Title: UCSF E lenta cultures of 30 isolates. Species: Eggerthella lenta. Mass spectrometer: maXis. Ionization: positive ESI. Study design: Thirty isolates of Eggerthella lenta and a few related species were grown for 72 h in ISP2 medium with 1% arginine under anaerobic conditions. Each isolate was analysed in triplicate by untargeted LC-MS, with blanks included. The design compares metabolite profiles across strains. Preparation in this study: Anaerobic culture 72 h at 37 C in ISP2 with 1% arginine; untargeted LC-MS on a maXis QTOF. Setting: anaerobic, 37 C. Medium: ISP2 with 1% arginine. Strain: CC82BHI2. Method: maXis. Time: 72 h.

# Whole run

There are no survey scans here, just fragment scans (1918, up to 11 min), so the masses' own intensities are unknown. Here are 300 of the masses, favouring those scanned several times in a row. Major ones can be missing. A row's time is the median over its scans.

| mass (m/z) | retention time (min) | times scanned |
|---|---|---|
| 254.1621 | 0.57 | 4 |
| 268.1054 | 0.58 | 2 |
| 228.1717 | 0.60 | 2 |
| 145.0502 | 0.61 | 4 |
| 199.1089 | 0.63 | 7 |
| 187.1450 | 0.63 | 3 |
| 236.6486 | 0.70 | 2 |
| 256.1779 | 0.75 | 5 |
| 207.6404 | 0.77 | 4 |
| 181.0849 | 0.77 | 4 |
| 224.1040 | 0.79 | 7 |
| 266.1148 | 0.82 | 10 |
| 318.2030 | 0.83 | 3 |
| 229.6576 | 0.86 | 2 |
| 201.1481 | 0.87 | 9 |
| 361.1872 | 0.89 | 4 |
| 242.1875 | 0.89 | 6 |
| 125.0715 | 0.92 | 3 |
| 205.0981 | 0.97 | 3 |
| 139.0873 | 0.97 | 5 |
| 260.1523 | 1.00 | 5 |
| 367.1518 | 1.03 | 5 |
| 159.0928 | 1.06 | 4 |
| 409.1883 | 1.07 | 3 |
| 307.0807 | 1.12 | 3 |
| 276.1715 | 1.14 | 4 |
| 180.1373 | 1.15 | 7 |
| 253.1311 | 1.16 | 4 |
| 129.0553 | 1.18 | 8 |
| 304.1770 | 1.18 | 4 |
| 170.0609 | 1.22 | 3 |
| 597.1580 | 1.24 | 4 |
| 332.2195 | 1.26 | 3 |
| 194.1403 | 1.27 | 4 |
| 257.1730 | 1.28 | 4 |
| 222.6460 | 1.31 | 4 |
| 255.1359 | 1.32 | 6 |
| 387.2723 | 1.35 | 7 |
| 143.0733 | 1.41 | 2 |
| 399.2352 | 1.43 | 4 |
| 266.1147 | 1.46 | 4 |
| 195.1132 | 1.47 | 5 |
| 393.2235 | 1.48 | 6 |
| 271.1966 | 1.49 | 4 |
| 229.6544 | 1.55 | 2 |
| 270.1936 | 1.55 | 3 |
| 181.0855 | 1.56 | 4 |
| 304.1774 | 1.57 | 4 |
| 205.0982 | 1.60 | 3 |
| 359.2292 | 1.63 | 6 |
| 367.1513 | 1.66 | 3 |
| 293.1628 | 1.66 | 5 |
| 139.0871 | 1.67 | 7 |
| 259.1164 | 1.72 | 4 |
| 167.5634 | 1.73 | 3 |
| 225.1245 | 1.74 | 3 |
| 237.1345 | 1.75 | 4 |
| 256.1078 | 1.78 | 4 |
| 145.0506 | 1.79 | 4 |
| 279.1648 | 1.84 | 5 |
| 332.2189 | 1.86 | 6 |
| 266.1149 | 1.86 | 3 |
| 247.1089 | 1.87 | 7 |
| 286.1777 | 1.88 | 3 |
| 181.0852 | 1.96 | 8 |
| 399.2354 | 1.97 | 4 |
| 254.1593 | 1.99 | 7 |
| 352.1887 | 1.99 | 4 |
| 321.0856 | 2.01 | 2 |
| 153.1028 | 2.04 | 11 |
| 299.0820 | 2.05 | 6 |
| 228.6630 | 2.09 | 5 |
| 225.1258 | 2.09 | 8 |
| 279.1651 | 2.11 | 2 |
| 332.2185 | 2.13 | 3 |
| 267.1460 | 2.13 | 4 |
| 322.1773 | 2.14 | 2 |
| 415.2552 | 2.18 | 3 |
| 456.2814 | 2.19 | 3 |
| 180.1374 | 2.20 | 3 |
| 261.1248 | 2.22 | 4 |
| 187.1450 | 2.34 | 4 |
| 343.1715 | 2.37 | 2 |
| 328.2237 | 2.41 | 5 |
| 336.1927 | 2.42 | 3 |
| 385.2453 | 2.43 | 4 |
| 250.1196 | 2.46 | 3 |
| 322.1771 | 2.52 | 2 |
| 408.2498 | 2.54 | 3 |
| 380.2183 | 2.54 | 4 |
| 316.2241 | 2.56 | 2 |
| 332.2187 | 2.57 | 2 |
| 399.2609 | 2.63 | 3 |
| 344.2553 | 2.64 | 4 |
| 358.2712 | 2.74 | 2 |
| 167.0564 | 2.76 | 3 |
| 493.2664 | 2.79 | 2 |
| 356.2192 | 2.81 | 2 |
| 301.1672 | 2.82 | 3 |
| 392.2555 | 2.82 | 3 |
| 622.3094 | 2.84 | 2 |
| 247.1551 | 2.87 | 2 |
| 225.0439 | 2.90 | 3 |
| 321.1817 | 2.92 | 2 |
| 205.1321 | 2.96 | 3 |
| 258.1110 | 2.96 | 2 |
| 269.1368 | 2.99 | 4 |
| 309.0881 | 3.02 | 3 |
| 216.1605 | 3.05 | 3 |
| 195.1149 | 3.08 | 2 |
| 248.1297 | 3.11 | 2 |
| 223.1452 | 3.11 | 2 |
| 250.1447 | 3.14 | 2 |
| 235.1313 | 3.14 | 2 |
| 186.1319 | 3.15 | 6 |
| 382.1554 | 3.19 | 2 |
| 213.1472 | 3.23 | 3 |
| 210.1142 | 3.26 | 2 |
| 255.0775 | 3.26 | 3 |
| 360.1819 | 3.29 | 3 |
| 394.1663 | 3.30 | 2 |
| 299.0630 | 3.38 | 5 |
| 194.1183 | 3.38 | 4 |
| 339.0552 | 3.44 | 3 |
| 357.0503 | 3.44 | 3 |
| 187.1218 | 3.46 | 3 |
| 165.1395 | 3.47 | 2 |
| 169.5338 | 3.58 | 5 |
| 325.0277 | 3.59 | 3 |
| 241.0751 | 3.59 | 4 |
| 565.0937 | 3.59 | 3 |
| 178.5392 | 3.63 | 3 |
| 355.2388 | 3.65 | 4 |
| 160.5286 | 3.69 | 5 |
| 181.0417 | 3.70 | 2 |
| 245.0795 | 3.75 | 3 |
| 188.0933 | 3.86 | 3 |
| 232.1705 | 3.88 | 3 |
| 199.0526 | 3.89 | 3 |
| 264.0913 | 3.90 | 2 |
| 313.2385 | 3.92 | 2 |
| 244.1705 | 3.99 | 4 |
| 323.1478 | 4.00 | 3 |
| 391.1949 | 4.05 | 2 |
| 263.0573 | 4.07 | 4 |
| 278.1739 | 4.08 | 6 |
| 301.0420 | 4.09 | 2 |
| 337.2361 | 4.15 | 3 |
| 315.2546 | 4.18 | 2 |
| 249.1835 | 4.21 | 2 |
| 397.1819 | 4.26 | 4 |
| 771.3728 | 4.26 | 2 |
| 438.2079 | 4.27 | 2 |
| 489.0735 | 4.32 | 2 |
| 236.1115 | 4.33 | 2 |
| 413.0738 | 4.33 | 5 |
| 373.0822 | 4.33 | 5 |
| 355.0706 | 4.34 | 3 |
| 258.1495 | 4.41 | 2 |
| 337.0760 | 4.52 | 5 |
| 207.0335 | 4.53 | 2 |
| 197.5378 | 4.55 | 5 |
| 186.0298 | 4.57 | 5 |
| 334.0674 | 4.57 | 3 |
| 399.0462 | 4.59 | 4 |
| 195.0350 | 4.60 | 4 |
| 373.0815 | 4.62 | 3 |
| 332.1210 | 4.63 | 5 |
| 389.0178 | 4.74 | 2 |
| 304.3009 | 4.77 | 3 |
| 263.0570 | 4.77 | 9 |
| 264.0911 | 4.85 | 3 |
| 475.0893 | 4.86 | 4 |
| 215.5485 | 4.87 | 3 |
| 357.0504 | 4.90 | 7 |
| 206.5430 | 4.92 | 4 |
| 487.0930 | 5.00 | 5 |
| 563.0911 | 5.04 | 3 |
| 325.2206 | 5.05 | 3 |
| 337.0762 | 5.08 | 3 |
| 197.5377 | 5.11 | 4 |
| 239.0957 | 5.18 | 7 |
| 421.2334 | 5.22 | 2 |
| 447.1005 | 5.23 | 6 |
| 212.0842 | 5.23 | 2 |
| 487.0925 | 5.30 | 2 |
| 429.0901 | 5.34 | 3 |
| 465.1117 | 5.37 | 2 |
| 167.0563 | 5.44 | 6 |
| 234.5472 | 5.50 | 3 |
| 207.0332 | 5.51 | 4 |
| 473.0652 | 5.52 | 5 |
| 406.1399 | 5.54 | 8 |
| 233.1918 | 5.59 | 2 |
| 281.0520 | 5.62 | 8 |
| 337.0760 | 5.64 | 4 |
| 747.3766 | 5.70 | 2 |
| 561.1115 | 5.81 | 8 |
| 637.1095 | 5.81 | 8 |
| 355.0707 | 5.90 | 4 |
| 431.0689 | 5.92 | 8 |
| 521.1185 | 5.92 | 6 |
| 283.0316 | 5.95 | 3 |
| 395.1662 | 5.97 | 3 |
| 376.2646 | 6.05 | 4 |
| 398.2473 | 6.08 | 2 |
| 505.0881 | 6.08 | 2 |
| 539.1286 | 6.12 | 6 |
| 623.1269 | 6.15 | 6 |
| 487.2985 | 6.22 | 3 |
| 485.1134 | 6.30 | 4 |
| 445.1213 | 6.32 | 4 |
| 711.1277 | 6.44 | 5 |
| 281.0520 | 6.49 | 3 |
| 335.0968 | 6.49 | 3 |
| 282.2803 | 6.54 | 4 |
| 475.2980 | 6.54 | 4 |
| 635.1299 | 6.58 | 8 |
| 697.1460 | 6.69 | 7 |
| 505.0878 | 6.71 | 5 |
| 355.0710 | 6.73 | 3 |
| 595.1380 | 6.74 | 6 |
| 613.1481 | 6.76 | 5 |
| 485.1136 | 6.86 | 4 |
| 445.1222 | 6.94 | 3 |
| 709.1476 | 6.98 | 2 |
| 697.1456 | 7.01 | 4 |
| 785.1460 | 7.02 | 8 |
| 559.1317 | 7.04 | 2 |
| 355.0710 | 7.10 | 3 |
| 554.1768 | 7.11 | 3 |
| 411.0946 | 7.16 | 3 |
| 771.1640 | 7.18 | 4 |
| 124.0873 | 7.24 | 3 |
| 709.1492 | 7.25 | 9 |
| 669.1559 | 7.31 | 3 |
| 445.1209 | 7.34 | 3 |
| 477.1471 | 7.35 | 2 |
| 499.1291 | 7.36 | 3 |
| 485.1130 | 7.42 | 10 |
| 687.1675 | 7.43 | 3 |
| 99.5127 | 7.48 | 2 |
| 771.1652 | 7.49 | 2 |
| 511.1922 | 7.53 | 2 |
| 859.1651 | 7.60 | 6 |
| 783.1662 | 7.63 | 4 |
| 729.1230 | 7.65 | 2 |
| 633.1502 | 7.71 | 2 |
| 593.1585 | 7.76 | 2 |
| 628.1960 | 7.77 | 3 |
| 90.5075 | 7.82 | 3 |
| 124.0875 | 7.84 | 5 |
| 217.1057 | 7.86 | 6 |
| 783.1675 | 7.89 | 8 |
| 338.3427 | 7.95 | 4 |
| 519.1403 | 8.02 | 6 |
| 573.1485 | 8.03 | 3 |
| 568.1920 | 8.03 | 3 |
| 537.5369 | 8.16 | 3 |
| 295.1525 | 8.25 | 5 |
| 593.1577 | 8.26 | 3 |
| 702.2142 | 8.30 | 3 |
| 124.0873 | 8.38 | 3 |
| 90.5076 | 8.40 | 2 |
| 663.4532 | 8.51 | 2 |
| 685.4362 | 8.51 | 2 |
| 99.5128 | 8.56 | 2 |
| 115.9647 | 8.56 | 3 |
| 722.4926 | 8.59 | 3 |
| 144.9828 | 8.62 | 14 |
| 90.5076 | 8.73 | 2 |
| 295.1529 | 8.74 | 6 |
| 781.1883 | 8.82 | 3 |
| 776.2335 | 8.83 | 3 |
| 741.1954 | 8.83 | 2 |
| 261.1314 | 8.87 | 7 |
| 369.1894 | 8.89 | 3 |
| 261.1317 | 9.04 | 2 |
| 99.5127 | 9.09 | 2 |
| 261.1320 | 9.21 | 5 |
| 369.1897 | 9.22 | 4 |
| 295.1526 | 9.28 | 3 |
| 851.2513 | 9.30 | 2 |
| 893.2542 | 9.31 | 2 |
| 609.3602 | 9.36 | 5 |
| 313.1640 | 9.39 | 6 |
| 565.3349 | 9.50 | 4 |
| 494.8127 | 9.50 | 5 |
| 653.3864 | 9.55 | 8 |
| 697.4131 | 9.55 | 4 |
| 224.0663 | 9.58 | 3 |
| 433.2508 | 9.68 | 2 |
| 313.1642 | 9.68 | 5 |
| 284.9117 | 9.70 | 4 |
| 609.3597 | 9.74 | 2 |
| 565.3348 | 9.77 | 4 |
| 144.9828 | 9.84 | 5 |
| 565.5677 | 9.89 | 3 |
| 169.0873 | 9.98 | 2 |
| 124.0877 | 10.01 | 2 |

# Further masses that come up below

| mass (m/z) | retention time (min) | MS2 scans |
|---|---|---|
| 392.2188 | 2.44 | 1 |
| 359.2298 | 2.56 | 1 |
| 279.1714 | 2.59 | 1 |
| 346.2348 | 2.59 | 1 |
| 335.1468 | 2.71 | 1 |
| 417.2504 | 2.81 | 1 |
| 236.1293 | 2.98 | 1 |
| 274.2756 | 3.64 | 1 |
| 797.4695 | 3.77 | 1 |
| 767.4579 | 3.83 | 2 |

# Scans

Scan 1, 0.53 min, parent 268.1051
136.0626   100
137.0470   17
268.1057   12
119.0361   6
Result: Likely Adenosine, Nc1ncnc2c1ncn2C1OC(CO)C(O)C1O (C10H13N5O4, [M+H]+). Estimated probability 0.84.
Peaks: 268.1057 precursor; 137.0470 C5H5N4O+; 136.0626 C5H6N5+ protonated adenine; 119.0361 C5H3N4+
Structure candidates for C10H13N5O4 [M+H]+, most likely first: 0.84 Adenosine, Nc1ncnc2c1ncn2C1OC(CO)C(O)C1O; 0.16 other

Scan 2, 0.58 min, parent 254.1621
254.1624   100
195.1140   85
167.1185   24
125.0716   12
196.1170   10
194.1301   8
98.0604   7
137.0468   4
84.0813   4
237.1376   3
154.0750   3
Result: [M+H]+ of C11H19N5O2; a weak lead is Verpacamide A, NC(N)=NCCCC1NC(=O)C2CCCN2C1=O or something close to it. Estimated probability 0.67. Class: Carboxylic acids and derivatives.
Peaks: 254.1624 precursor; 195.1140 C10H15N2O2+ (CH5N3 lost); 194.1301 C10H16N3O+ (CH4N2O lost); 167.1185 C9H15N2O+ (C2H5N3O lost); 137.0468 C5H5N4O+; 125.0716 C6H9N2O+; 98.0604 C5H8NO+; 84.0813 C5H10N+

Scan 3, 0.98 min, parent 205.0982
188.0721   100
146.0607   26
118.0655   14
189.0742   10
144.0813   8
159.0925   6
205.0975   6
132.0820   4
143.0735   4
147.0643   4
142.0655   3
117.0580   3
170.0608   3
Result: Tryptophan, C11H12N2O2, [M+H]+, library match (level 2). SMILES NC(Cc1c[nH]c2ccccc12)C(=O)O The spectrum does not separate it from O=C(O)CNCc1c[nH]c2ccccc12.
Peaks: 205.0975 precursor; 188.0721 C11H10NO2+ (NH3 lost); 170.0608 C11H8NO+ (H2O + NH3 lost); 159.0925 C10H11N2+ (CH2O2 lost); 146.0607 C9H8NO+ (C2H5NO lost); 144.0813 C10H10N+ (CH3NO2 lost); 142.0655 C10H8N+ (CH5NO2 lost); 132.0820 C9H10N+ (C2H3NO2 lost); 118.0655 C8H8N+ (C3H5NO2 lost)

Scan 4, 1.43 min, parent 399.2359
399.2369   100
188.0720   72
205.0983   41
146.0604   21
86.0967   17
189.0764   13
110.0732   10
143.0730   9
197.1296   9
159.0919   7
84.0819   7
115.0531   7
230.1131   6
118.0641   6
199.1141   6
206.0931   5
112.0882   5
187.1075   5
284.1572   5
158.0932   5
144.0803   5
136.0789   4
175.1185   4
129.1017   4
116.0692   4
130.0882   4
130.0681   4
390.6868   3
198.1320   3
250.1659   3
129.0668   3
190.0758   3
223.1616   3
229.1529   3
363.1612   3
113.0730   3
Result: [M+H]+ of C17H30N6O5; a weak lead is Pyroglutamylisoleucylarginine, CCC(C)C(NC(=O)C1CCC(=O)N1)C(=O)NC(CCCN=C(N)N)C(=O)O or something close to it. Estimated probability 0.65.
Peaks: 399.2369 precursor; 206.0931 C10H12N3O2+; 205.0983 C11H13N2O2+; 197.1296 C10H17N2O2+; 188.0720 C11H10NO2+; 187.1075 C8H15N2O3+; 159.0919 C10H11N2+; 158.0932 C6H12N3O2+; 146.0604 C9H8NO+; 143.0730 C10H9N+•; 112.0882 C5H10N3+; 86.0967 C5H12N+; 84.0819 C5H10N+

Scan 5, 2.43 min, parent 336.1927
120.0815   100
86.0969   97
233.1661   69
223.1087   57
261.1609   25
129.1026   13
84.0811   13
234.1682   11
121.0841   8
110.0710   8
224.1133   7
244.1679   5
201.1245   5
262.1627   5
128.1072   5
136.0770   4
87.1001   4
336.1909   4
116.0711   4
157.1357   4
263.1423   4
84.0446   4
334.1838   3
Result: [M+H]+ of C17H25N3O4; a weak lead is Leu-Phe-Gly, CC(C)CC(N)C(=O)NC(Cc1ccccc1)C(=O)NCC(=O)O or something close to it. Estimated probability 0.52.
Peaks: 261.1609 C15H21N2O2+ (C2H5NO2 lost); 233.1661 C14H21N2O+; 223.1087 C11H15N2O3+; 201.1245 C9H17N2O3+; 136.0770 C8H10NO+; 129.1026 C6H13N2O+; 128.1072 C7H14NO+; 120.0815 C8H10N+; 116.0711 C5H10NO2+; 110.0710 C5H8N3+; 86.0969 C5H12N+; 84.0811 C5H10N+
Structure candidates for C17H25N3O4 [M+H]+, most likely first: 0.38 Leu-Phe-Gly, CC(C)CC(N)C(=O)NC(Cc1ccccc1)C(=O)NCC(=O)O; 0.07 Ile-Phe-Gly, CCC(C)C(N)C(=O)NC(Cc1ccccc1)C(=O)NCC(=O)O; 0.55 other

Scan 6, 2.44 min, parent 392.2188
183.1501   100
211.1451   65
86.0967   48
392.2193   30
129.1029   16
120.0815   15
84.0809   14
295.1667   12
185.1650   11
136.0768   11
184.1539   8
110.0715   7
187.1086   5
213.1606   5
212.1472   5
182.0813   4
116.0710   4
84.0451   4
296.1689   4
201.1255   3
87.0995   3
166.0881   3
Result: [M+H]+ of C20H29N3O5; a weak lead is Pro-Leu-Tyr, CC(C)CC(NC(=O)C1CCCN1)C(=O)NC(Cc1ccc(O)cc1)C(=O)O or something close to it. Estimated probability 0.51.
Peaks: 392.2193 precursor; 295.1667 C15H23N2O4+ (C5H7NO lost); 213.1606 C11H21N2O2+; 211.1451 C11H19N2O2+; 187.1086 C8H15N2O3+; 185.1650 C10H21N2O+; 183.1501 C10H19N2O+; 182.0813 C9H12NO3+; 136.0768 C8H10NO+; 129.1029 C6H13N2O+; 120.0815 C8H10N+; 116.0710 C5H10NO2+; 110.0715 C5H8N3+; 86.0967 C5H12N+; 84.0809 C5H10N+
Structure candidates for C20H29N3O5 [M+H]+, most likely first: 0.13 Pro-Leu-Tyr, CC(C)CC(NC(=O)C1CCCN1)C(=O)NC(Cc1ccc(O)cc1)C(=O)O; 0.07 Pro-Ile-Tyr, CCC(C)C(NC(=O)C1CCCN1)C(=O)NC(Cc1ccc(O)cc1)C(=O)O; 0.80 other

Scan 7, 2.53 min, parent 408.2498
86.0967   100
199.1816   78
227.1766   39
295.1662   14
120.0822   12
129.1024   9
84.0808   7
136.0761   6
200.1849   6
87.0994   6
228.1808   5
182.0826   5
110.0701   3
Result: Likely Leu-Leu-Tyr, CC(C)CC(N)C(=O)NC(CC(C)C)C(=O)NC(Cc1ccc(O)cc1)C(=O)O or a close isomer (C21H33N3O5, [M+H]+). Estimated probability 0.89.
Peaks: 295.1662 C15H23N2O4+; 227.1766 C12H23N2O2+; 199.1816 C11H23N2O+; 182.0826 C9H12NO3+; 136.0761 C8H10NO+; 129.1024 C6H13N2O+; 120.0822 C8H10N+; 86.0967 C5H12N+; 84.0808 C5H10N+
Structure candidates for C21H33N3O5 [M+H]+, most likely first: 0.07 Leu-Leu-Tyr, CC(C)CC(N)C(=O)NC(CC(C)C)C(=O)NC(Cc1ccc(O)cc1)C(=O)O; 0.05 Leu-Ile-Tyr, CCC(C)C(NC(=O)C(N)CC(C)C)C(=O)NC(Cc1ccc(O)cc1)C(=O)O; 0.03 Ile-Leu-Tyr, CCC(C)C(N)C(=O)NC(CC(C)C)C(=O)NC(Cc1ccc(O)cc1)C(=O)O; 0.85 other

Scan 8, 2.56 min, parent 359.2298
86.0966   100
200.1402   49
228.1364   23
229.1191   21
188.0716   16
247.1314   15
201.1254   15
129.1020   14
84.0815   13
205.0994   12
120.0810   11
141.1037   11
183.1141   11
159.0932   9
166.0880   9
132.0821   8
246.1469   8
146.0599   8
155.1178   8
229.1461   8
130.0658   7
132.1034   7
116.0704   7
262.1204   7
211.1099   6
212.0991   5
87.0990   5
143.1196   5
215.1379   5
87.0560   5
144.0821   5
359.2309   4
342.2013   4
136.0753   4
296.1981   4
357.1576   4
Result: [M+H]+ of C16H30N4O5; a weak lead is Leu-Asn-Ile, CCC(C)C(NC(=O)C(CC(N)=O)NC(=O)C(N)CC(C)C)C(=O)O or something close to it. Estimated probability 0.50.
Peaks: 359.2309 precursor; 296.1981 C15H26N3O3+ (CH5NO2 lost); 247.1314 C10H19N2O5+; 246.1469 C10H20N3O4+; 229.1461 C13H17N4+; 229.1191 C10H17N2O4+; 211.1099 C10H15N2O3+; 201.1254 C9H17N2O3+; 200.1402 C9H18N3O2+; 188.0716 C11H10NO2+; 183.1141 C9H15N2O2+; 159.0932 C10H11N2+; 155.1178 C8H15N2O+; 146.0599 C9H8NO+; 144.0821 C10H10N+; 141.1037 C7H13N2O+; 136.0753 C8H10NO+; 132.1034 C6H14NO2+; 132.0821 C9H10N+; 130.0658 C9H8N+; 129.1020 C6H13N2O+; 120.0810 C8H10N+; 116.0704 C5H10NO2+; 87.0560 C3H7N2O+; 86.0966 C5H12N+; 84.0815 C5H10N+

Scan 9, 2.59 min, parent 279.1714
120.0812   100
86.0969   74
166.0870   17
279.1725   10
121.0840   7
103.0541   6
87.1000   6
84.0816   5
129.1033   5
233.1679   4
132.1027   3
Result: Formula C15H22N2O3, ion [M+H]+. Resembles H-Leu-Phe-OH (CC(C)CC(N)C(=O)NC(Cc1ccccc1)C(=O)O) but not peak for peak; possibly an isomer. The isomer H-Phe-Leu-OH (CC(C)CC(NC(=O)C(N)Cc1ccccc1)C(=O)O) fits about as well.
Peaks: 279.1725 precursor; 166.0870 C9H12NO2+; 120.0812 C8H10N+; 103.0541 C8H7+; 86.0969 C5H12N+; 84.0816 C5H10N+

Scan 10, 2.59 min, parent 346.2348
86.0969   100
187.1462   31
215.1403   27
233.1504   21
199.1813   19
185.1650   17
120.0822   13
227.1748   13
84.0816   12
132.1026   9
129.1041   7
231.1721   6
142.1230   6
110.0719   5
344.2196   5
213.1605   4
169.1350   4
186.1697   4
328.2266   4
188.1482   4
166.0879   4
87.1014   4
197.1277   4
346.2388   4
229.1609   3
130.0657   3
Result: [M+H]+ of C16H31N3O5; a weak lead is Ile-Thr-Leu, CCC(C)C(N)C(=O)NC(C(=O)NC(CC(C)C)C(=O)O)C(C)O or something close to it. Estimated probability 0.51.
Peaks: 346.2388 precursor; 233.1504 C10H21N2O4+; 231.1721 C11H23N2O3+; 215.1403 C10H19N2O3+; 213.1605 C11H21N2O2+; 199.1813 C11H23N2O+; 185.1650 C10H21N2O+; 169.1350 C9H17N2O+; 142.1230 C8H16NO+; 132.1026 C6H14NO2+; 120.0822 C8H10N+; 110.0719 C5H8N3+; 86.0969 C5H12N+; 84.0816 C5H10N+

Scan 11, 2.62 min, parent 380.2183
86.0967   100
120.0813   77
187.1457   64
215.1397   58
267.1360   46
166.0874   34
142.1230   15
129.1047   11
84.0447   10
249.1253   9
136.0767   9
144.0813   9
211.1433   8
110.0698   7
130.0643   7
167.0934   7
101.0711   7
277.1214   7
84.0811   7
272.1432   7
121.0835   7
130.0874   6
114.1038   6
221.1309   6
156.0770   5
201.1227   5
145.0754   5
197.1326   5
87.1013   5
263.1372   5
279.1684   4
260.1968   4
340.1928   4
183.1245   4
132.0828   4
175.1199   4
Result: [M+H]+ of C19H29N3O5; a weak lead is Ile-Thr-Phe, CCC(C)C(N)C(=O)NC(C(=O)NC(Cc1ccccc1)C(=O)O)C(C)O or something close to it. Estimated probability 0.53.
Peaks: 267.1360 C13H19N2O4+; 260.1968 C12H26N3O3+; 249.1253 C13H17N2O3+; 215.1397 C10H19N2O3+; 197.1326 C15H17+; 187.1457 C9H19N2O2+; 166.0874 C9H12NO2+; 156.0770 C6H10N3O2+; 144.0813 C10H10N+; 142.1230 C8H16NO+; 136.0767 C8H10NO+; 130.0874 C6H12NO2+; 120.0813 C8H10N+; 114.1038 C5H12N3+; 101.0711 C4H9N2O+; 86.0967 C5H12N+; 84.0811 C5H10N+; 84.0447 C4H6NO+

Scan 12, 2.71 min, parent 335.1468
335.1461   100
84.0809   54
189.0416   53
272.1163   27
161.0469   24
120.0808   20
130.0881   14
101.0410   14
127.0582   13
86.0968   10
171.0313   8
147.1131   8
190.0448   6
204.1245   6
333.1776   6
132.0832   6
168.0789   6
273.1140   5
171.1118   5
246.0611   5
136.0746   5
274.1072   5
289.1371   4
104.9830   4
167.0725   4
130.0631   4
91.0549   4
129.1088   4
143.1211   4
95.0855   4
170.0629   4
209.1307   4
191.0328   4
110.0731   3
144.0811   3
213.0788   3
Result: [M+H]+ of C14H26N2O3S2; best candidate, uncertain: Lipoyllysine, NC(CCCCNC(=O)CCCCC1CCSS1)C(=O)O. Estimated probability 0.55. Class: Dithiolanes.
Peaks: 272.1163 C13H22NOS2+ (CH5NO2 lost); 213.0788 C11H17S2+; 189.0416 C8H13OS2+; 171.0313 C8H11S2+; 168.0789 C9H12O3+•; 161.0469 C7H13S2+; 147.1131 C6H15N2O2+; 144.0811 C10H10N+; 127.0582 C7H11S+; 120.0808 C8H10N+; 104.9830 C3H5S2+; 95.0855 C7H11+; 91.0549 C7H7+; 86.0968 C5H12N+; 84.0809 C5H10N+
Structure candidates for C14H26N2O3S2 [M+H]+, most likely first: 0.55 Lipoyllysine, NC(CCCCNC(=O)CCCCC1CCSS1)C(=O)O; 0.45 other

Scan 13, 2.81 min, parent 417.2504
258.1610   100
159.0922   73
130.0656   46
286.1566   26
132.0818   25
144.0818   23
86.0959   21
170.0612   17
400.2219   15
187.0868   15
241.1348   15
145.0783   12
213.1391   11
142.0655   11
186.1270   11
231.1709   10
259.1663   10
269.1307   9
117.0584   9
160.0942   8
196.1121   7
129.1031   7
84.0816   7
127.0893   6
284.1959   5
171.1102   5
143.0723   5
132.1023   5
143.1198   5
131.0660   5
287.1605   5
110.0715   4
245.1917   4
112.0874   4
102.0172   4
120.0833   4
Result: [M+H]+ of C22H32N4O4; a weak lead is CCC(C)C(NC(=O)C(NC(=O)C(N)Cc1c[nH]c2ccccc12)C(C)C)C(=O)O or something close to it. Estimated probability 0.52.
Peaks: 286.1566 C16H20N3O2+; 269.1307 C16H17N2O2+; 258.1610 C15H20N3O+; 245.1917 C17H25O+; 241.1348 C15H17N2O+; 231.1709 C11H23N2O3+; 213.1391 C14H17N2+; 196.1121 C14H14N+; 187.0868 C11H11N2O+; 170.0612 C11H8NO+; 159.0922 C10H11N2+; 144.0818 C10H10N+; 142.0655 C10H8N+; 132.1023 C6H14NO2+; 132.0818 C9H10N+; 130.0656 C9H8N+; 129.1031 C6H13N2O+; 110.0715 C5H8N3+; 86.0959 C5H12N+; 84.0816 C5H10N+
Structure candidates for C22H32N4O4 [M+H]+, most likely first: 0.37 CCC(C)C(NC(=O)C(NC(=O)C(N)Cc1c[nH]c2ccccc12)C(C)C)C(=O)O; 0.17 CC(C)CC(NC(=O)C(NC(=O)C(N)Cc1c[nH]c2ccccc12)C(C)C)C(=O)O; 0.46 other

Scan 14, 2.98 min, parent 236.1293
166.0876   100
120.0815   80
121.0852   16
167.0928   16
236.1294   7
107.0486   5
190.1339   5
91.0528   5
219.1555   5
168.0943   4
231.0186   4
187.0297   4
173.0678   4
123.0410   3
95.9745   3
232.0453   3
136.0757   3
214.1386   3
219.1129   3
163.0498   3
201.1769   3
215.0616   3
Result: Likely Phe-C4:0, CCCC(=O)NC(Cc1ccccc1)C(=O)O or a close isomer (C13H17NO3, [M+H]+). Estimated probability 0.77. Class: Carboxylic acids and derivatives. A better scan would help confirm this.
Peaks: 236.1294 precursor; 166.0876 C9H12NO2+ (C4H6O lost); 120.0815 C8H10N+; 107.0486 C7H7O+
Structure candidates for C13H17NO3 [M+H]+, most likely first: 0.48 Phe-C4:0, CCCC(=O)NC(Cc1ccccc1)C(=O)O; 0.16 2-(2-methylpropanoylamino)-3-phenylpropanoic acid, CC(C)C(=O)NC(Cc1ccccc1)C(=O)O; 0.36 other

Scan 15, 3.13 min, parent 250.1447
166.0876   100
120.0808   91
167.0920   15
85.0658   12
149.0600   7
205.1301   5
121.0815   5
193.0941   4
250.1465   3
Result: Tentative: 2-pentanamido-3-phenylpropanoic acid (C14H19NO3, [M+H]+), CCCCC(=O)NC(Cc1ccccc1)C(=O)O, or a close isomer.
Peaks: 250.1465 precursor; 166.0876 C9H12NO2+ (C5H8O lost); 149.0600 C9H9O2+; 120.0808 C8H10N+; 85.0658 C5H9O+

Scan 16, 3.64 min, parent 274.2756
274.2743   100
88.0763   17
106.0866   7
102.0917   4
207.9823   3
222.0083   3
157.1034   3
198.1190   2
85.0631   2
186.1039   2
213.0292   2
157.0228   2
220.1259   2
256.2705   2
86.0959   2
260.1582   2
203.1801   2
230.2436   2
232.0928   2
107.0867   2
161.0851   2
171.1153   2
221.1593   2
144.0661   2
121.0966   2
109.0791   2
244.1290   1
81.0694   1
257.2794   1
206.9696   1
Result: [M+H]+ of C16H35NO2; a weak lead is Lauryldiethanolamine, CCCCCCCCCCCCN(CCO)CCO or something close to it.

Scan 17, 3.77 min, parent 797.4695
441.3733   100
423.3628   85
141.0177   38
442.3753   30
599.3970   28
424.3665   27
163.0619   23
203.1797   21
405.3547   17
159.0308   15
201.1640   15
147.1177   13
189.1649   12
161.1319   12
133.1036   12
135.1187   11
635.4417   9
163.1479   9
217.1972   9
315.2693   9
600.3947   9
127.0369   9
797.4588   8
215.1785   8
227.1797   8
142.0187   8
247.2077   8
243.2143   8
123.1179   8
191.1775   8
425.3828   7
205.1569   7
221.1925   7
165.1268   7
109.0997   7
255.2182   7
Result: [M+H]+ of C42H68O14; a weak lead is Soyasaponin III, CC1(C)CC(O)C2(C)CCC3(C)C(=CCC4C5(C)CCC(OC6OC(C(=O)O)C(O)C(O)C6OC6OC(CO)C(O)C(O)C6O)C(C)(CO)C5CCC43C)C2C1 or something close to it. Estimated probability 0.66. Class: Prenol lipids.
Peaks: 635.4417 C33H63O11+; 599.3970 C36H55O7+; 441.3733 C30H49O2+; 423.3628 C30H47O+; 405.3547 C30H45+; 315.2693 C22H35O+; 247.2077 C17H27O+; 227.1797 C17H23+; 217.1972 C16H25+; 203.1797 C15H23+; 201.1640 C15H21+; 189.1649 C14H21+; 163.1479 C12H19+; 147.1177 C11H15+; 123.1179 C9H15+

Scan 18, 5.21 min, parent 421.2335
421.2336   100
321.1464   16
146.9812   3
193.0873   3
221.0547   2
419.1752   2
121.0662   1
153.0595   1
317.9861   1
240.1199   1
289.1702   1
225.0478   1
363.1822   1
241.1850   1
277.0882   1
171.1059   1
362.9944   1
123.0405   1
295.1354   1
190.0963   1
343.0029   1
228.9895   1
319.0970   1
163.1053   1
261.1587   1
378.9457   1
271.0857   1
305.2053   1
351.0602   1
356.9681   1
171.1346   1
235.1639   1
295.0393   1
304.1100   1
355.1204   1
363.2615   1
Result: [M+Na]+ of C18H39O7P; best candidate, uncertain: Tri(butoxyethyl)phosphate, CCCCOCCOP(=O)(OCCOCCCC)OCCOCCCC. Estimated probability 0.61. Class: Organic phosphoric acids and derivatives.
Peaks: 421.2336 precursor; 321.1464 C12H27NaO6P+; 261.1587 C11H27NaO3P+; 221.0547 C6H15NaO5P+; 193.0873 C11H13O3+; 121.0662 C8H9O+
Structure candidates for C18H39O7P [M+Na]+, most likely first: 0.67 Tri(butoxyethyl)phosphate, CCCCOCCOP(=O)(OCCOCCCC)OCCOCCCC; 0.33 other

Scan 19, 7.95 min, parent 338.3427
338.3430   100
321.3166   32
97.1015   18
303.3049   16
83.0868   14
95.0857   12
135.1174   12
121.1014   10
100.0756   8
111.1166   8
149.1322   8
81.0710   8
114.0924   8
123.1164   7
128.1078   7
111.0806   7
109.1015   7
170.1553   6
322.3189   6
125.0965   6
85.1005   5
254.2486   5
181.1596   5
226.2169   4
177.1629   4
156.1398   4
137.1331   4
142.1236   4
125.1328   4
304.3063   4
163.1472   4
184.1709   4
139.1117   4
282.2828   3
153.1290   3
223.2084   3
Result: [M+H]+ of FA 22:1 amide, C22H43NO; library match, given at the level the spectrum supports.
Peaks: 338.3430 precursor; 321.3166 C22H41O+ (NH3 lost); 303.3049 C22H39+ (H2O + NH3 lost); 254.2486 C16H32NO+ (C6H12 lost); 226.2169 C14H28NO+; 184.1709 C11H22NO+; 170.1553 C10H20NO+; 156.1398 C9H18NO+; 153.1290 C10H17O+; 149.1322 C11H17+; 142.1236 C8H16NO+; 139.1117 C9H15O+; 137.1331 C10H17+; 135.1174 C10H15+; 128.1078 C7H14NO+; 125.1328 C9H17+; 125.0965 C8H13O+; 123.1164 C9H15+; 121.1014 C9H13+; 114.0924 C6H12NO+; 111.1166 C8H15+; 111.0806 C7H11O+; 109.1015 C8H13+; 100.0756 C5H10NO+; 97.1015 C7H13+; 95.0857 C7H11+; 85.1005 C6H13+; 83.0868 C6H11+; 81.0710 C6H9+

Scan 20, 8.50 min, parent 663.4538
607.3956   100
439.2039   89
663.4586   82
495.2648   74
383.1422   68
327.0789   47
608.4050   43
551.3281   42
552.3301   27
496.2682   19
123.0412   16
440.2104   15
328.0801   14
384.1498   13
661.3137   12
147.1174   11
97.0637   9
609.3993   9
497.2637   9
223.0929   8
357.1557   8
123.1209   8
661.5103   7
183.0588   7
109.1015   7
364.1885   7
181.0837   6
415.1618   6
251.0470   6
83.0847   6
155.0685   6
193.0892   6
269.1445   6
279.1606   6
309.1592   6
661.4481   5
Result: C42H63O4P, [M+H]+: Tris(2,4-di-tert-butylphenyl)phosphate or an isomer (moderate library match). CC(C)(C)c1ccc(OP(=O)(Oc2ccc(C(C)(C)C)cc2C(C)(C)C)Oc2ccc(C(C)(C)C)cc2C(C)(C)C)c(C(C)(C)C)c1.
Peaks: 663.4586 precursor; 607.3956 C38H56O4P+ (C4H8 lost); 551.3281 C34H48O4P+; 495.2648 C30H40O4P+; 440.2104 C26H33O4P+•; 439.2039 C26H32O4P+; 384.1498 C22H25O4P+•; 383.1422 C22H24O4P+; 327.0789 C18H16O4P+

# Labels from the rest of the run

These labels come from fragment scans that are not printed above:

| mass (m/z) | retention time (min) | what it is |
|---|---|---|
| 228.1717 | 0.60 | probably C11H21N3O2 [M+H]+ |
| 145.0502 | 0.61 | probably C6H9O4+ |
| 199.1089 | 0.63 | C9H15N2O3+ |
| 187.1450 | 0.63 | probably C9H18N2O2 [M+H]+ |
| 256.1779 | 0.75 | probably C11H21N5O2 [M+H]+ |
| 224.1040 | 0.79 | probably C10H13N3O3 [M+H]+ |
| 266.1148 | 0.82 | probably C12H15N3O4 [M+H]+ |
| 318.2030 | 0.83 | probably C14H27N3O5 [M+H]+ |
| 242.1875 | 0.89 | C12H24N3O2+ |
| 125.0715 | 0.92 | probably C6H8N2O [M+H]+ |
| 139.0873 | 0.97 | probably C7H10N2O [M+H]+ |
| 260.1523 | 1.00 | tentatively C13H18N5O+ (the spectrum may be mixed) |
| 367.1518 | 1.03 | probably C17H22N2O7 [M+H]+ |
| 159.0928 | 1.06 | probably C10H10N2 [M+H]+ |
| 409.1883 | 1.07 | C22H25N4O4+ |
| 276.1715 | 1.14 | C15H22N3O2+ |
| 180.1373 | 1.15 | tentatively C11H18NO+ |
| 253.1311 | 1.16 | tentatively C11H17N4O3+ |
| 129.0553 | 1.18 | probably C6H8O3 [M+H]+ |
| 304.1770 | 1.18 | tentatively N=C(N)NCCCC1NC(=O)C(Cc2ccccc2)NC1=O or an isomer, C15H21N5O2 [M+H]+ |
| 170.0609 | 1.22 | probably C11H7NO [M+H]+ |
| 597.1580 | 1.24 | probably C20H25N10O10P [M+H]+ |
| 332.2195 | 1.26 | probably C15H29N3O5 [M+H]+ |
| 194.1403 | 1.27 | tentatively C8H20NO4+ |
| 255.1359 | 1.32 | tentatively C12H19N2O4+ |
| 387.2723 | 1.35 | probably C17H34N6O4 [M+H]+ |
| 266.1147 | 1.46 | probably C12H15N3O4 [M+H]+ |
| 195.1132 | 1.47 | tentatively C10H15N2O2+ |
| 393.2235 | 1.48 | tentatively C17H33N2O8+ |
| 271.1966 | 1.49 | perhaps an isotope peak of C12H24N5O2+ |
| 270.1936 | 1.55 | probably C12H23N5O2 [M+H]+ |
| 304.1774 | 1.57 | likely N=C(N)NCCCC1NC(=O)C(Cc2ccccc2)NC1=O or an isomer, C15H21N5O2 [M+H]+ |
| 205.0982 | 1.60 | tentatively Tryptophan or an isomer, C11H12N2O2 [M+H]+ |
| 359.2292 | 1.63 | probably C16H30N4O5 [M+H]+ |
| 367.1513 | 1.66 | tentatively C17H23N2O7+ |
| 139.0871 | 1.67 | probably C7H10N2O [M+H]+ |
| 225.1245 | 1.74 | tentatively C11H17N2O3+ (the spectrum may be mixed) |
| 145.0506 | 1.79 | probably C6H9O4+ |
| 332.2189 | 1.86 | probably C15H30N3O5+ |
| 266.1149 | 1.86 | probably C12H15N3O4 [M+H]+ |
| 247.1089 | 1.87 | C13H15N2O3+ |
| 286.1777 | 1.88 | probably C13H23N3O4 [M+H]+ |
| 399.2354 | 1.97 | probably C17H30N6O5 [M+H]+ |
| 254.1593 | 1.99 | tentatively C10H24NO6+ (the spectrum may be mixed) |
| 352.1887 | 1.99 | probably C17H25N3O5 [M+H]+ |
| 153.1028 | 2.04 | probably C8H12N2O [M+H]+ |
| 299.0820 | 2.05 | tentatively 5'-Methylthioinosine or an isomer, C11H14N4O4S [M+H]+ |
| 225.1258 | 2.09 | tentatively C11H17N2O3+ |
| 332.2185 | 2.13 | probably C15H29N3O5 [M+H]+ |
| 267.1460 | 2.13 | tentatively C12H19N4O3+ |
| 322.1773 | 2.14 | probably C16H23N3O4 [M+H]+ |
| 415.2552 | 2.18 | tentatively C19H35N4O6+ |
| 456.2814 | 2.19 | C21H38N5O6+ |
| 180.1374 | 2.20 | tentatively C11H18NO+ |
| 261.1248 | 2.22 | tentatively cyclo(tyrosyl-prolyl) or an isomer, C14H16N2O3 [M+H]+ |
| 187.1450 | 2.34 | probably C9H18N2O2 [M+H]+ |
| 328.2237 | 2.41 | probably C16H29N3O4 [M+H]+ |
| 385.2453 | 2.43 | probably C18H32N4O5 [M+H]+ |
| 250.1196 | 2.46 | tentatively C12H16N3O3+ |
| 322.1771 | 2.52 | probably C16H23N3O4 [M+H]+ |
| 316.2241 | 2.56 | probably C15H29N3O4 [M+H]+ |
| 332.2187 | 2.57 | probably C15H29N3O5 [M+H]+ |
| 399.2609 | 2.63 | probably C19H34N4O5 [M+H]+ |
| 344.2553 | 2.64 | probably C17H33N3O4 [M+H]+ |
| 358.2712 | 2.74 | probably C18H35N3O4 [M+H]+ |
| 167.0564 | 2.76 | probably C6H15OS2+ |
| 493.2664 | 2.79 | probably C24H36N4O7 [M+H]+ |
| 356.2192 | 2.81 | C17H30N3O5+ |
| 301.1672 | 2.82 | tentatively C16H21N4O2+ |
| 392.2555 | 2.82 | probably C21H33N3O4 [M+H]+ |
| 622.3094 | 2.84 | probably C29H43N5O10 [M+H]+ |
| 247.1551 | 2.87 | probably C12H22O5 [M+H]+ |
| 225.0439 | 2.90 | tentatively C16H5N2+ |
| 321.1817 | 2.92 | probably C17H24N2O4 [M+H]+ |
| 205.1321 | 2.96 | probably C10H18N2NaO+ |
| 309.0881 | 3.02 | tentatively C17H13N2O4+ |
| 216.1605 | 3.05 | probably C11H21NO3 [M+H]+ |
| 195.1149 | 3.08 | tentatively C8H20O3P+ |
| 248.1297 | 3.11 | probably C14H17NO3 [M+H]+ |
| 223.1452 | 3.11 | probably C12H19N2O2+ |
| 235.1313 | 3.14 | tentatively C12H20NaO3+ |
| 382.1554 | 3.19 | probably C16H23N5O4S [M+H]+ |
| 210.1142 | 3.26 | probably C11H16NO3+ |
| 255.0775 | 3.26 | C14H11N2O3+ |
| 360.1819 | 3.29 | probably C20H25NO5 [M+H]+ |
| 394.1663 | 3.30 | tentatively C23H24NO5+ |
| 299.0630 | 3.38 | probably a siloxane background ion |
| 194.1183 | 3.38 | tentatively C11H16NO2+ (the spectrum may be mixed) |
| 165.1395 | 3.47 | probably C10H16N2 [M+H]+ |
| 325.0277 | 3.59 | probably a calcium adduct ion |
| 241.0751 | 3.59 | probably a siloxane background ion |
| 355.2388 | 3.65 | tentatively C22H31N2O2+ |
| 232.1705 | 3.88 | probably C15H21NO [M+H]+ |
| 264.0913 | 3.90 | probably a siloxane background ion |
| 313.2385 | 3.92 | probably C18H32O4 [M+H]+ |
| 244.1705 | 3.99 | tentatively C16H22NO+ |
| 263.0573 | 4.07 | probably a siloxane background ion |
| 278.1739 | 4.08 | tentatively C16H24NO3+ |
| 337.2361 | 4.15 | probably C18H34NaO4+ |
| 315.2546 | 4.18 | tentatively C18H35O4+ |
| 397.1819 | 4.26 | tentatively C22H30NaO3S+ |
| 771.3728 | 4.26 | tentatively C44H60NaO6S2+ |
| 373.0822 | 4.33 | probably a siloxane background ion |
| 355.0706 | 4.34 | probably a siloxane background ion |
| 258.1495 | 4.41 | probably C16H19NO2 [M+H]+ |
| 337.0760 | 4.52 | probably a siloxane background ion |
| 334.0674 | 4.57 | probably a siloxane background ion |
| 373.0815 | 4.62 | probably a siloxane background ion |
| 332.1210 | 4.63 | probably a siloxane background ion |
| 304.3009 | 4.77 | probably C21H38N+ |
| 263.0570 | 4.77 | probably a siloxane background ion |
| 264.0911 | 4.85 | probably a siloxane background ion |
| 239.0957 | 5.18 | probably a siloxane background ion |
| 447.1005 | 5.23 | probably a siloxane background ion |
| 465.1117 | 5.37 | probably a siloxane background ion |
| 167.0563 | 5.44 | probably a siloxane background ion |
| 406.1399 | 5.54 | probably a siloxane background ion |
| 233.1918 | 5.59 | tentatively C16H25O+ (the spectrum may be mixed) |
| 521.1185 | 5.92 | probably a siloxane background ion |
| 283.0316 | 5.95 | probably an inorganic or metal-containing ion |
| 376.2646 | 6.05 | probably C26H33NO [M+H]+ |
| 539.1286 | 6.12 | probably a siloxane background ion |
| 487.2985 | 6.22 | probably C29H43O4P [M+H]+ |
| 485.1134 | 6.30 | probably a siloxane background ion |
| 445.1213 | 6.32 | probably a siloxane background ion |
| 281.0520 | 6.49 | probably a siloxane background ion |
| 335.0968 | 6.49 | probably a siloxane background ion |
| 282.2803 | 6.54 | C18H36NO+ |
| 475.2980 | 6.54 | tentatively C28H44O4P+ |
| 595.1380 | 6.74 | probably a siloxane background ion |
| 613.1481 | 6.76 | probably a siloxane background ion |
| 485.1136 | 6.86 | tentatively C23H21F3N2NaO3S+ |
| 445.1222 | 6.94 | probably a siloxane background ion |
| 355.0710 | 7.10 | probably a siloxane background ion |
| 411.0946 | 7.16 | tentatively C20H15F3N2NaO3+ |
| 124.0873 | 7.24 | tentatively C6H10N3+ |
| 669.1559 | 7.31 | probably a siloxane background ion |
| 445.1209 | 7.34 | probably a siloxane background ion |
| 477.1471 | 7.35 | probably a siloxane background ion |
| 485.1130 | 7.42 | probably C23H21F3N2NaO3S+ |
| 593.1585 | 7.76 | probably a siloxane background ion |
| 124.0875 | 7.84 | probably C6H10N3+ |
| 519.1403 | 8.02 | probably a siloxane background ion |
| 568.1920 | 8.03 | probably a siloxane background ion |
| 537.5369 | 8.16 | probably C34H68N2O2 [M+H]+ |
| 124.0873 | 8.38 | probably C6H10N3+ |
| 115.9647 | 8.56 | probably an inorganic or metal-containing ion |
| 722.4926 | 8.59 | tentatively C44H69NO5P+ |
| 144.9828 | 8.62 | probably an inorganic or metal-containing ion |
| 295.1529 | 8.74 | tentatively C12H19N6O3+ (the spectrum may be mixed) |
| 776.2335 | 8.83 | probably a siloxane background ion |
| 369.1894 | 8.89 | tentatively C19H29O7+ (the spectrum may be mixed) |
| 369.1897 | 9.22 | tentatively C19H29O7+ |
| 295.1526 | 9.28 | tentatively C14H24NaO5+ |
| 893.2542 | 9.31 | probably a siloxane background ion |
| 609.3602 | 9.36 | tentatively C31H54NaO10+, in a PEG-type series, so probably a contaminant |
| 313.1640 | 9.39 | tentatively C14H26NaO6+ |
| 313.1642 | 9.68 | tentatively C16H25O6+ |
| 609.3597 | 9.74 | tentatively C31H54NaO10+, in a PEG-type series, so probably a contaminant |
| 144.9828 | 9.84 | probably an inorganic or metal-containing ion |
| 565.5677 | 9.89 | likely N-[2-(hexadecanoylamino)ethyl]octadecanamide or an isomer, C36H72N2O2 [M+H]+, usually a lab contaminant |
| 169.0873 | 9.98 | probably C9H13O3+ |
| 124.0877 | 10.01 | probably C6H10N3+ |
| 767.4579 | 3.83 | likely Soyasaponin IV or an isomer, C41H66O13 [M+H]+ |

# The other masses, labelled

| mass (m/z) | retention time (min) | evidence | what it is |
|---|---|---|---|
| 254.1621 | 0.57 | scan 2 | tentatively Verpacamide A or an isomer, C11H19N5O2 [M+H]+ |
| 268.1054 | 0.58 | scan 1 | likely Adenosine, C10H13N5O4 [M+H]+ |
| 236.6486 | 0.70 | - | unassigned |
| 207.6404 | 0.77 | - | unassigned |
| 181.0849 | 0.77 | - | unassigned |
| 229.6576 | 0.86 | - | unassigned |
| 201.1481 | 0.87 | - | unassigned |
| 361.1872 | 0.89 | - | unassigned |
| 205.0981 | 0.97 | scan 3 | putatively Tryptophan or an isomer, C11H12N2O2 [M+H]+ |
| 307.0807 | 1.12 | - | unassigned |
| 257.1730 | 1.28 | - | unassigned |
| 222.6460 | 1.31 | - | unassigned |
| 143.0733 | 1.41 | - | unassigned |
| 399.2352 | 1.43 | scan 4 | tentatively Pyroglutamylisoleucylarginine or an isomer, C17H30N6O5 [M+H]+ |
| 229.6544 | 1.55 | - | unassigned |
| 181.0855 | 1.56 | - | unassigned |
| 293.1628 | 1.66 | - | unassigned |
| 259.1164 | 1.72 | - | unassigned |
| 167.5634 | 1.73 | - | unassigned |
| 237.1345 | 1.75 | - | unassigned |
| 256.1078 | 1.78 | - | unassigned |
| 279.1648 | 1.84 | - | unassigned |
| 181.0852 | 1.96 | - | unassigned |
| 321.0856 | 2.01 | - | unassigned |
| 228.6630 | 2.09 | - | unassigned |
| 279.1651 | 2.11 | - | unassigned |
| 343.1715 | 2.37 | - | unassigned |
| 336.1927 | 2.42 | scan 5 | tentatively Leu-Phe-Gly or an isomer, C17H25N3O4 [M+H]+ |
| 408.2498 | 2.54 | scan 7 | likely Leu-Leu-Tyr or an isomer, C21H33N3O5 [M+H]+ |
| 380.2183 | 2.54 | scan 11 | tentatively Ile-Thr-Phe or an isomer, C19H29N3O5 [M+H]+ |
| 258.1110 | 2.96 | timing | probably [M+Na]+ of the molecule that gives 236.1293 (likely Phe-C4:0 or an isomer) |
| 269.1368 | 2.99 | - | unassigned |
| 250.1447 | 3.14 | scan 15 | tentatively 2-pentanamido-3-phenylpropanoic acid or an isomer, C14H19NO3 [M+H]+ |
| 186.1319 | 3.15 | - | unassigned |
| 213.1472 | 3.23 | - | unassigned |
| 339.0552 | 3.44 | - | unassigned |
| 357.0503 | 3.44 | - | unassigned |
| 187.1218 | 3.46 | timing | probably [M+Na]+ of the molecule that gives 165.1395 (C10H16N2) |
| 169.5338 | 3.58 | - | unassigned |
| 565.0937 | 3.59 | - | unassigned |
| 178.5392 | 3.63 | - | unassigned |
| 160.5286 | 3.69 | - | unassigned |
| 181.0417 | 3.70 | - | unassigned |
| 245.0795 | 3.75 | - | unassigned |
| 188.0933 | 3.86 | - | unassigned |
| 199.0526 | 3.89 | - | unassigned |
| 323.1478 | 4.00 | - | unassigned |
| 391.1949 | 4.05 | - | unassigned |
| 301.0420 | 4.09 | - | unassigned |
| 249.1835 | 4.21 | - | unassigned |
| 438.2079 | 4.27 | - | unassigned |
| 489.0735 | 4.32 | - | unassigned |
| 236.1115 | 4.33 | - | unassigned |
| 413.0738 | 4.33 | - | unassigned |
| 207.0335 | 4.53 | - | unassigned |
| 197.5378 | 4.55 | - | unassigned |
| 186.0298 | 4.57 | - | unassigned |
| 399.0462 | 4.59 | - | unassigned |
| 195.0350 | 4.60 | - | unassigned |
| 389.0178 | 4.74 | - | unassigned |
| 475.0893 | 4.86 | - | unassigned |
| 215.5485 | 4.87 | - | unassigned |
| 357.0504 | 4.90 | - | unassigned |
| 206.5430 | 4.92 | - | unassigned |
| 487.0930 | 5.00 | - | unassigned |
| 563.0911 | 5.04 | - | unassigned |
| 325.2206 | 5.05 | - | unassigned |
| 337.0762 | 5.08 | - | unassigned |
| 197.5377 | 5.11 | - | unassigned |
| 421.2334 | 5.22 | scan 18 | tentatively Tri(butoxyethyl)phosphate, C18H39O7P [M+Na]+, usually a lab contaminant |
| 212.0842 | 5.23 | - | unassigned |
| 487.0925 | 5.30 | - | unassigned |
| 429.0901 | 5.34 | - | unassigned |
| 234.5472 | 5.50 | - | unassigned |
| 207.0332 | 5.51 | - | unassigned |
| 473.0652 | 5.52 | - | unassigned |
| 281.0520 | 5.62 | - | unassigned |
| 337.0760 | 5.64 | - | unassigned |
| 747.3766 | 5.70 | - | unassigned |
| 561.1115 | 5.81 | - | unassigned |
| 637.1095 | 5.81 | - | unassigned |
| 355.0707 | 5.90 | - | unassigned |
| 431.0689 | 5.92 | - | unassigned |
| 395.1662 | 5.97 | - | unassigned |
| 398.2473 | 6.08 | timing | probably [M+Na]+ of the molecule that gives 376.2646 (C26H33NO) |
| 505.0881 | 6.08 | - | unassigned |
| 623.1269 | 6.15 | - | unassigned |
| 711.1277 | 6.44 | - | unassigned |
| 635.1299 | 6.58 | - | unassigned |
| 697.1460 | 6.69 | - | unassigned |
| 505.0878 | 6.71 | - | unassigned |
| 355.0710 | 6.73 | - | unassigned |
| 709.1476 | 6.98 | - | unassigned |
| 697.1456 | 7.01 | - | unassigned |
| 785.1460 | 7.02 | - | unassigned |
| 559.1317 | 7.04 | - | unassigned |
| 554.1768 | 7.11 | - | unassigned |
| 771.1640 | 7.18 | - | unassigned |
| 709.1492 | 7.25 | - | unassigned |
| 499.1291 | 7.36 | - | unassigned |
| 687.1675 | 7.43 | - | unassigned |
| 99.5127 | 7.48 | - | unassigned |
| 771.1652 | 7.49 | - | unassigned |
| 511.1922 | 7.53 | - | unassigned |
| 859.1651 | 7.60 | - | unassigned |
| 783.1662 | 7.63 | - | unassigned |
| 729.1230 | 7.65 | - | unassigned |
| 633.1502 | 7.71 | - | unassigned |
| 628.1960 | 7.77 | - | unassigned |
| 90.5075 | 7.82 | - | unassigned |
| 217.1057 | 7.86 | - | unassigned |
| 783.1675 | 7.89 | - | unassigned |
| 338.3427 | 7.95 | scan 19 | putatively FA 22:1 amide, C22H43NO [M+H]+, usually a lab contaminant |
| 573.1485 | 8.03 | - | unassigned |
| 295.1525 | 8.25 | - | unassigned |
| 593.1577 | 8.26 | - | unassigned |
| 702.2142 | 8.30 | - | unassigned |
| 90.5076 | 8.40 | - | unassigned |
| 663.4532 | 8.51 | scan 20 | tentatively Tris(2,4-di-tert-butylphenyl)phosphate or an isomer, C42H63O4P [M+H]+, usually a lab contaminant |
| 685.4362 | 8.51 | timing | probably [M+Na]+ of the molecule that gives 663.4532 (tentatively Tris(2,4-di-tert-butylphenyl)phosphate or an isomer), usually a lab contaminant |
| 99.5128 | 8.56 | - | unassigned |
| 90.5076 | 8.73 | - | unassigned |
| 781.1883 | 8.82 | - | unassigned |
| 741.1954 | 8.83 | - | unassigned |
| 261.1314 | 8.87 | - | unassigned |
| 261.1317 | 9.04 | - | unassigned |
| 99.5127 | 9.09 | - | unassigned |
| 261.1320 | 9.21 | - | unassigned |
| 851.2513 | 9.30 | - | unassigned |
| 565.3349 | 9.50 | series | likely an ethoxylated polymer, one of a series 44.026 Da apart in neutral mass |
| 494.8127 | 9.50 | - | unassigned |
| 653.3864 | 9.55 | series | likely an ethoxylated polymer, one of a series 44.026 Da apart in neutral mass |
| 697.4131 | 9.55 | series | likely an ethoxylated polymer, one of a series 44.026 Da apart in neutral mass |
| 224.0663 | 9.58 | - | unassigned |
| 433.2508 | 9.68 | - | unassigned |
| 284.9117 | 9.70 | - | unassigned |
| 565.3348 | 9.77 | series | likely an ethoxylated polymer, one of a series 44.026 Da apart in neutral mass |
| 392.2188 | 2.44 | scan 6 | tentatively Pro-Leu-Tyr or an isomer, C20H29N3O5 [M+H]+ |
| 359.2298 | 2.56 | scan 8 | tentatively Leu-Asn-Ile or an isomer, C16H30N4O5 [M+H]+ |
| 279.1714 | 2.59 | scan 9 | tentatively H-Leu-Phe-OH or an isomer, C15H22N2O3 [M+H]+ |
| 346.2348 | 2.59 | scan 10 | tentatively Ile-Thr-Leu or an isomer, C16H31N3O5 [M+H]+ |
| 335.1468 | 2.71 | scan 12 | tentatively Lipoyllysine, C14H26N2O3S2 [M+H]+ |
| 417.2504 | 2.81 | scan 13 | tentatively CCC(C)C(NC(=O)C(NC(=O)C(N)Cc1c[nH]c2ccccc12)C(C)C)C(=O)O or an isomer, C22H32N4O4 [M+H]+ |
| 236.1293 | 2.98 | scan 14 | likely Phe-C4:0 or an isomer, C13H17NO3 [M+H]+ |
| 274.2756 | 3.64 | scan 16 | tentatively Lauryldiethanolamine or an isomer, C16H35NO2 [M+H]+, usually a lab contaminant |
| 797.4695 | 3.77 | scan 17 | tentatively Soyasaponin III or an isomer, C42H68O14 [M+H]+ |

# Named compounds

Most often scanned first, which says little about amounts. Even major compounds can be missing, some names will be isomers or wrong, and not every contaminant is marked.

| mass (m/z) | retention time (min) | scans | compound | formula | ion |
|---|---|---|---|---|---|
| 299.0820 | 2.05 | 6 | tentatively 5'-Methylthioinosine or an isomer | C11H14N4O4S | [M+H]+ |
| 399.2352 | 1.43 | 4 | tentatively Pyroglutamylisoleucylarginine or an isomer | C17H30N6O5 | [M+H]+ |
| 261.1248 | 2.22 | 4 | tentatively cyclo(tyrosyl-prolyl) or an isomer | C14H16N2O3 | [M+H]+ |
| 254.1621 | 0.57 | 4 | tentatively Verpacamide A or an isomer | C11H19N5O2 | [M+H]+ |
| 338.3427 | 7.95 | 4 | putatively FA 22:1 amide, usually a lab contaminant | C22H43NO | [M+H]+ |
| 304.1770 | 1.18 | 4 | tentatively N=C(N)NCCCC1NC(=O)C(Cc2ccccc2)NC1=O or an isomer | C15H21N5O2 | [M+H]+ |
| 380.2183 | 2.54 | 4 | tentatively Ile-Thr-Phe or an isomer | C19H29N3O5 | [M+H]+ |
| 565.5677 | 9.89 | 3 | likely N-[2-(hexadecanoylamino)ethyl]octadecanamide or an isomer, usually a lab contaminant | C36H72N2O2 | [M+H]+ |
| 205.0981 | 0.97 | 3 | putatively Tryptophan or an isomer | C11H12N2O2 | [M+H]+ |
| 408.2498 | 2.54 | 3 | likely Leu-Leu-Tyr or an isomer | C21H33N3O5 | [M+H]+ |
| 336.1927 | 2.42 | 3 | tentatively Leu-Phe-Gly or an isomer | C17H25N3O4 | [M+H]+ |
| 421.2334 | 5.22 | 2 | tentatively Tri(butoxyethyl)phosphate, usually a lab contaminant | C18H39O7P | [M+Na]+ |
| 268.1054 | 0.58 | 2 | likely Adenosine | C10H13N5O4 | [M+H]+ |
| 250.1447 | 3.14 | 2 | tentatively 2-pentanamido-3-phenylpropanoic acid or an isomer | C14H19NO3 | [M+H]+ |
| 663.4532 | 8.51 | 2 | tentatively Tris(2,4-di-tert-butylphenyl)phosphate or an isomer, usually a lab contaminant | C42H63O4P | [M+H]+ |
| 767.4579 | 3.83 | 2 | likely Soyasaponin IV or an isomer | C41H66O13 | [M+H]+ |
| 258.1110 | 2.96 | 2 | likely Phe-C4:0 or an isomer | C13H17NO3 | probably [M+Na]+ |
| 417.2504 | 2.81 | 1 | tentatively CCC(C)C(NC(=O)C(NC(=O)C(N)Cc1c[nH]c2ccccc12)C(C)C)C(=O)O or an isomer | C22H32N4O4 | [M+H]+ |
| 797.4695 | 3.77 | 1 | tentatively Soyasaponin III or an isomer | C42H68O14 | [M+H]+ |
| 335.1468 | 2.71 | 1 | tentatively Lipoyllysine | C14H26N2O3S2 | [M+H]+ |
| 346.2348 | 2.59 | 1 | tentatively Ile-Thr-Leu or an isomer | C16H31N3O5 | [M+H]+ |
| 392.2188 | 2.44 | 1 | tentatively Pro-Leu-Tyr or an isomer | C20H29N3O5 | [M+H]+ |
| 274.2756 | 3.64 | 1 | tentatively Lauryldiethanolamine or an isomer, usually a lab contaminant | C16H35NO2 | [M+H]+ |
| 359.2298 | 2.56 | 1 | tentatively Leu-Asn-Ile or an isomer | C16H30N4O5 | [M+H]+ |
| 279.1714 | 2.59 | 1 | tentatively H-Leu-Phe-OH or an isomer | C15H22N2O3 | [M+H]+ |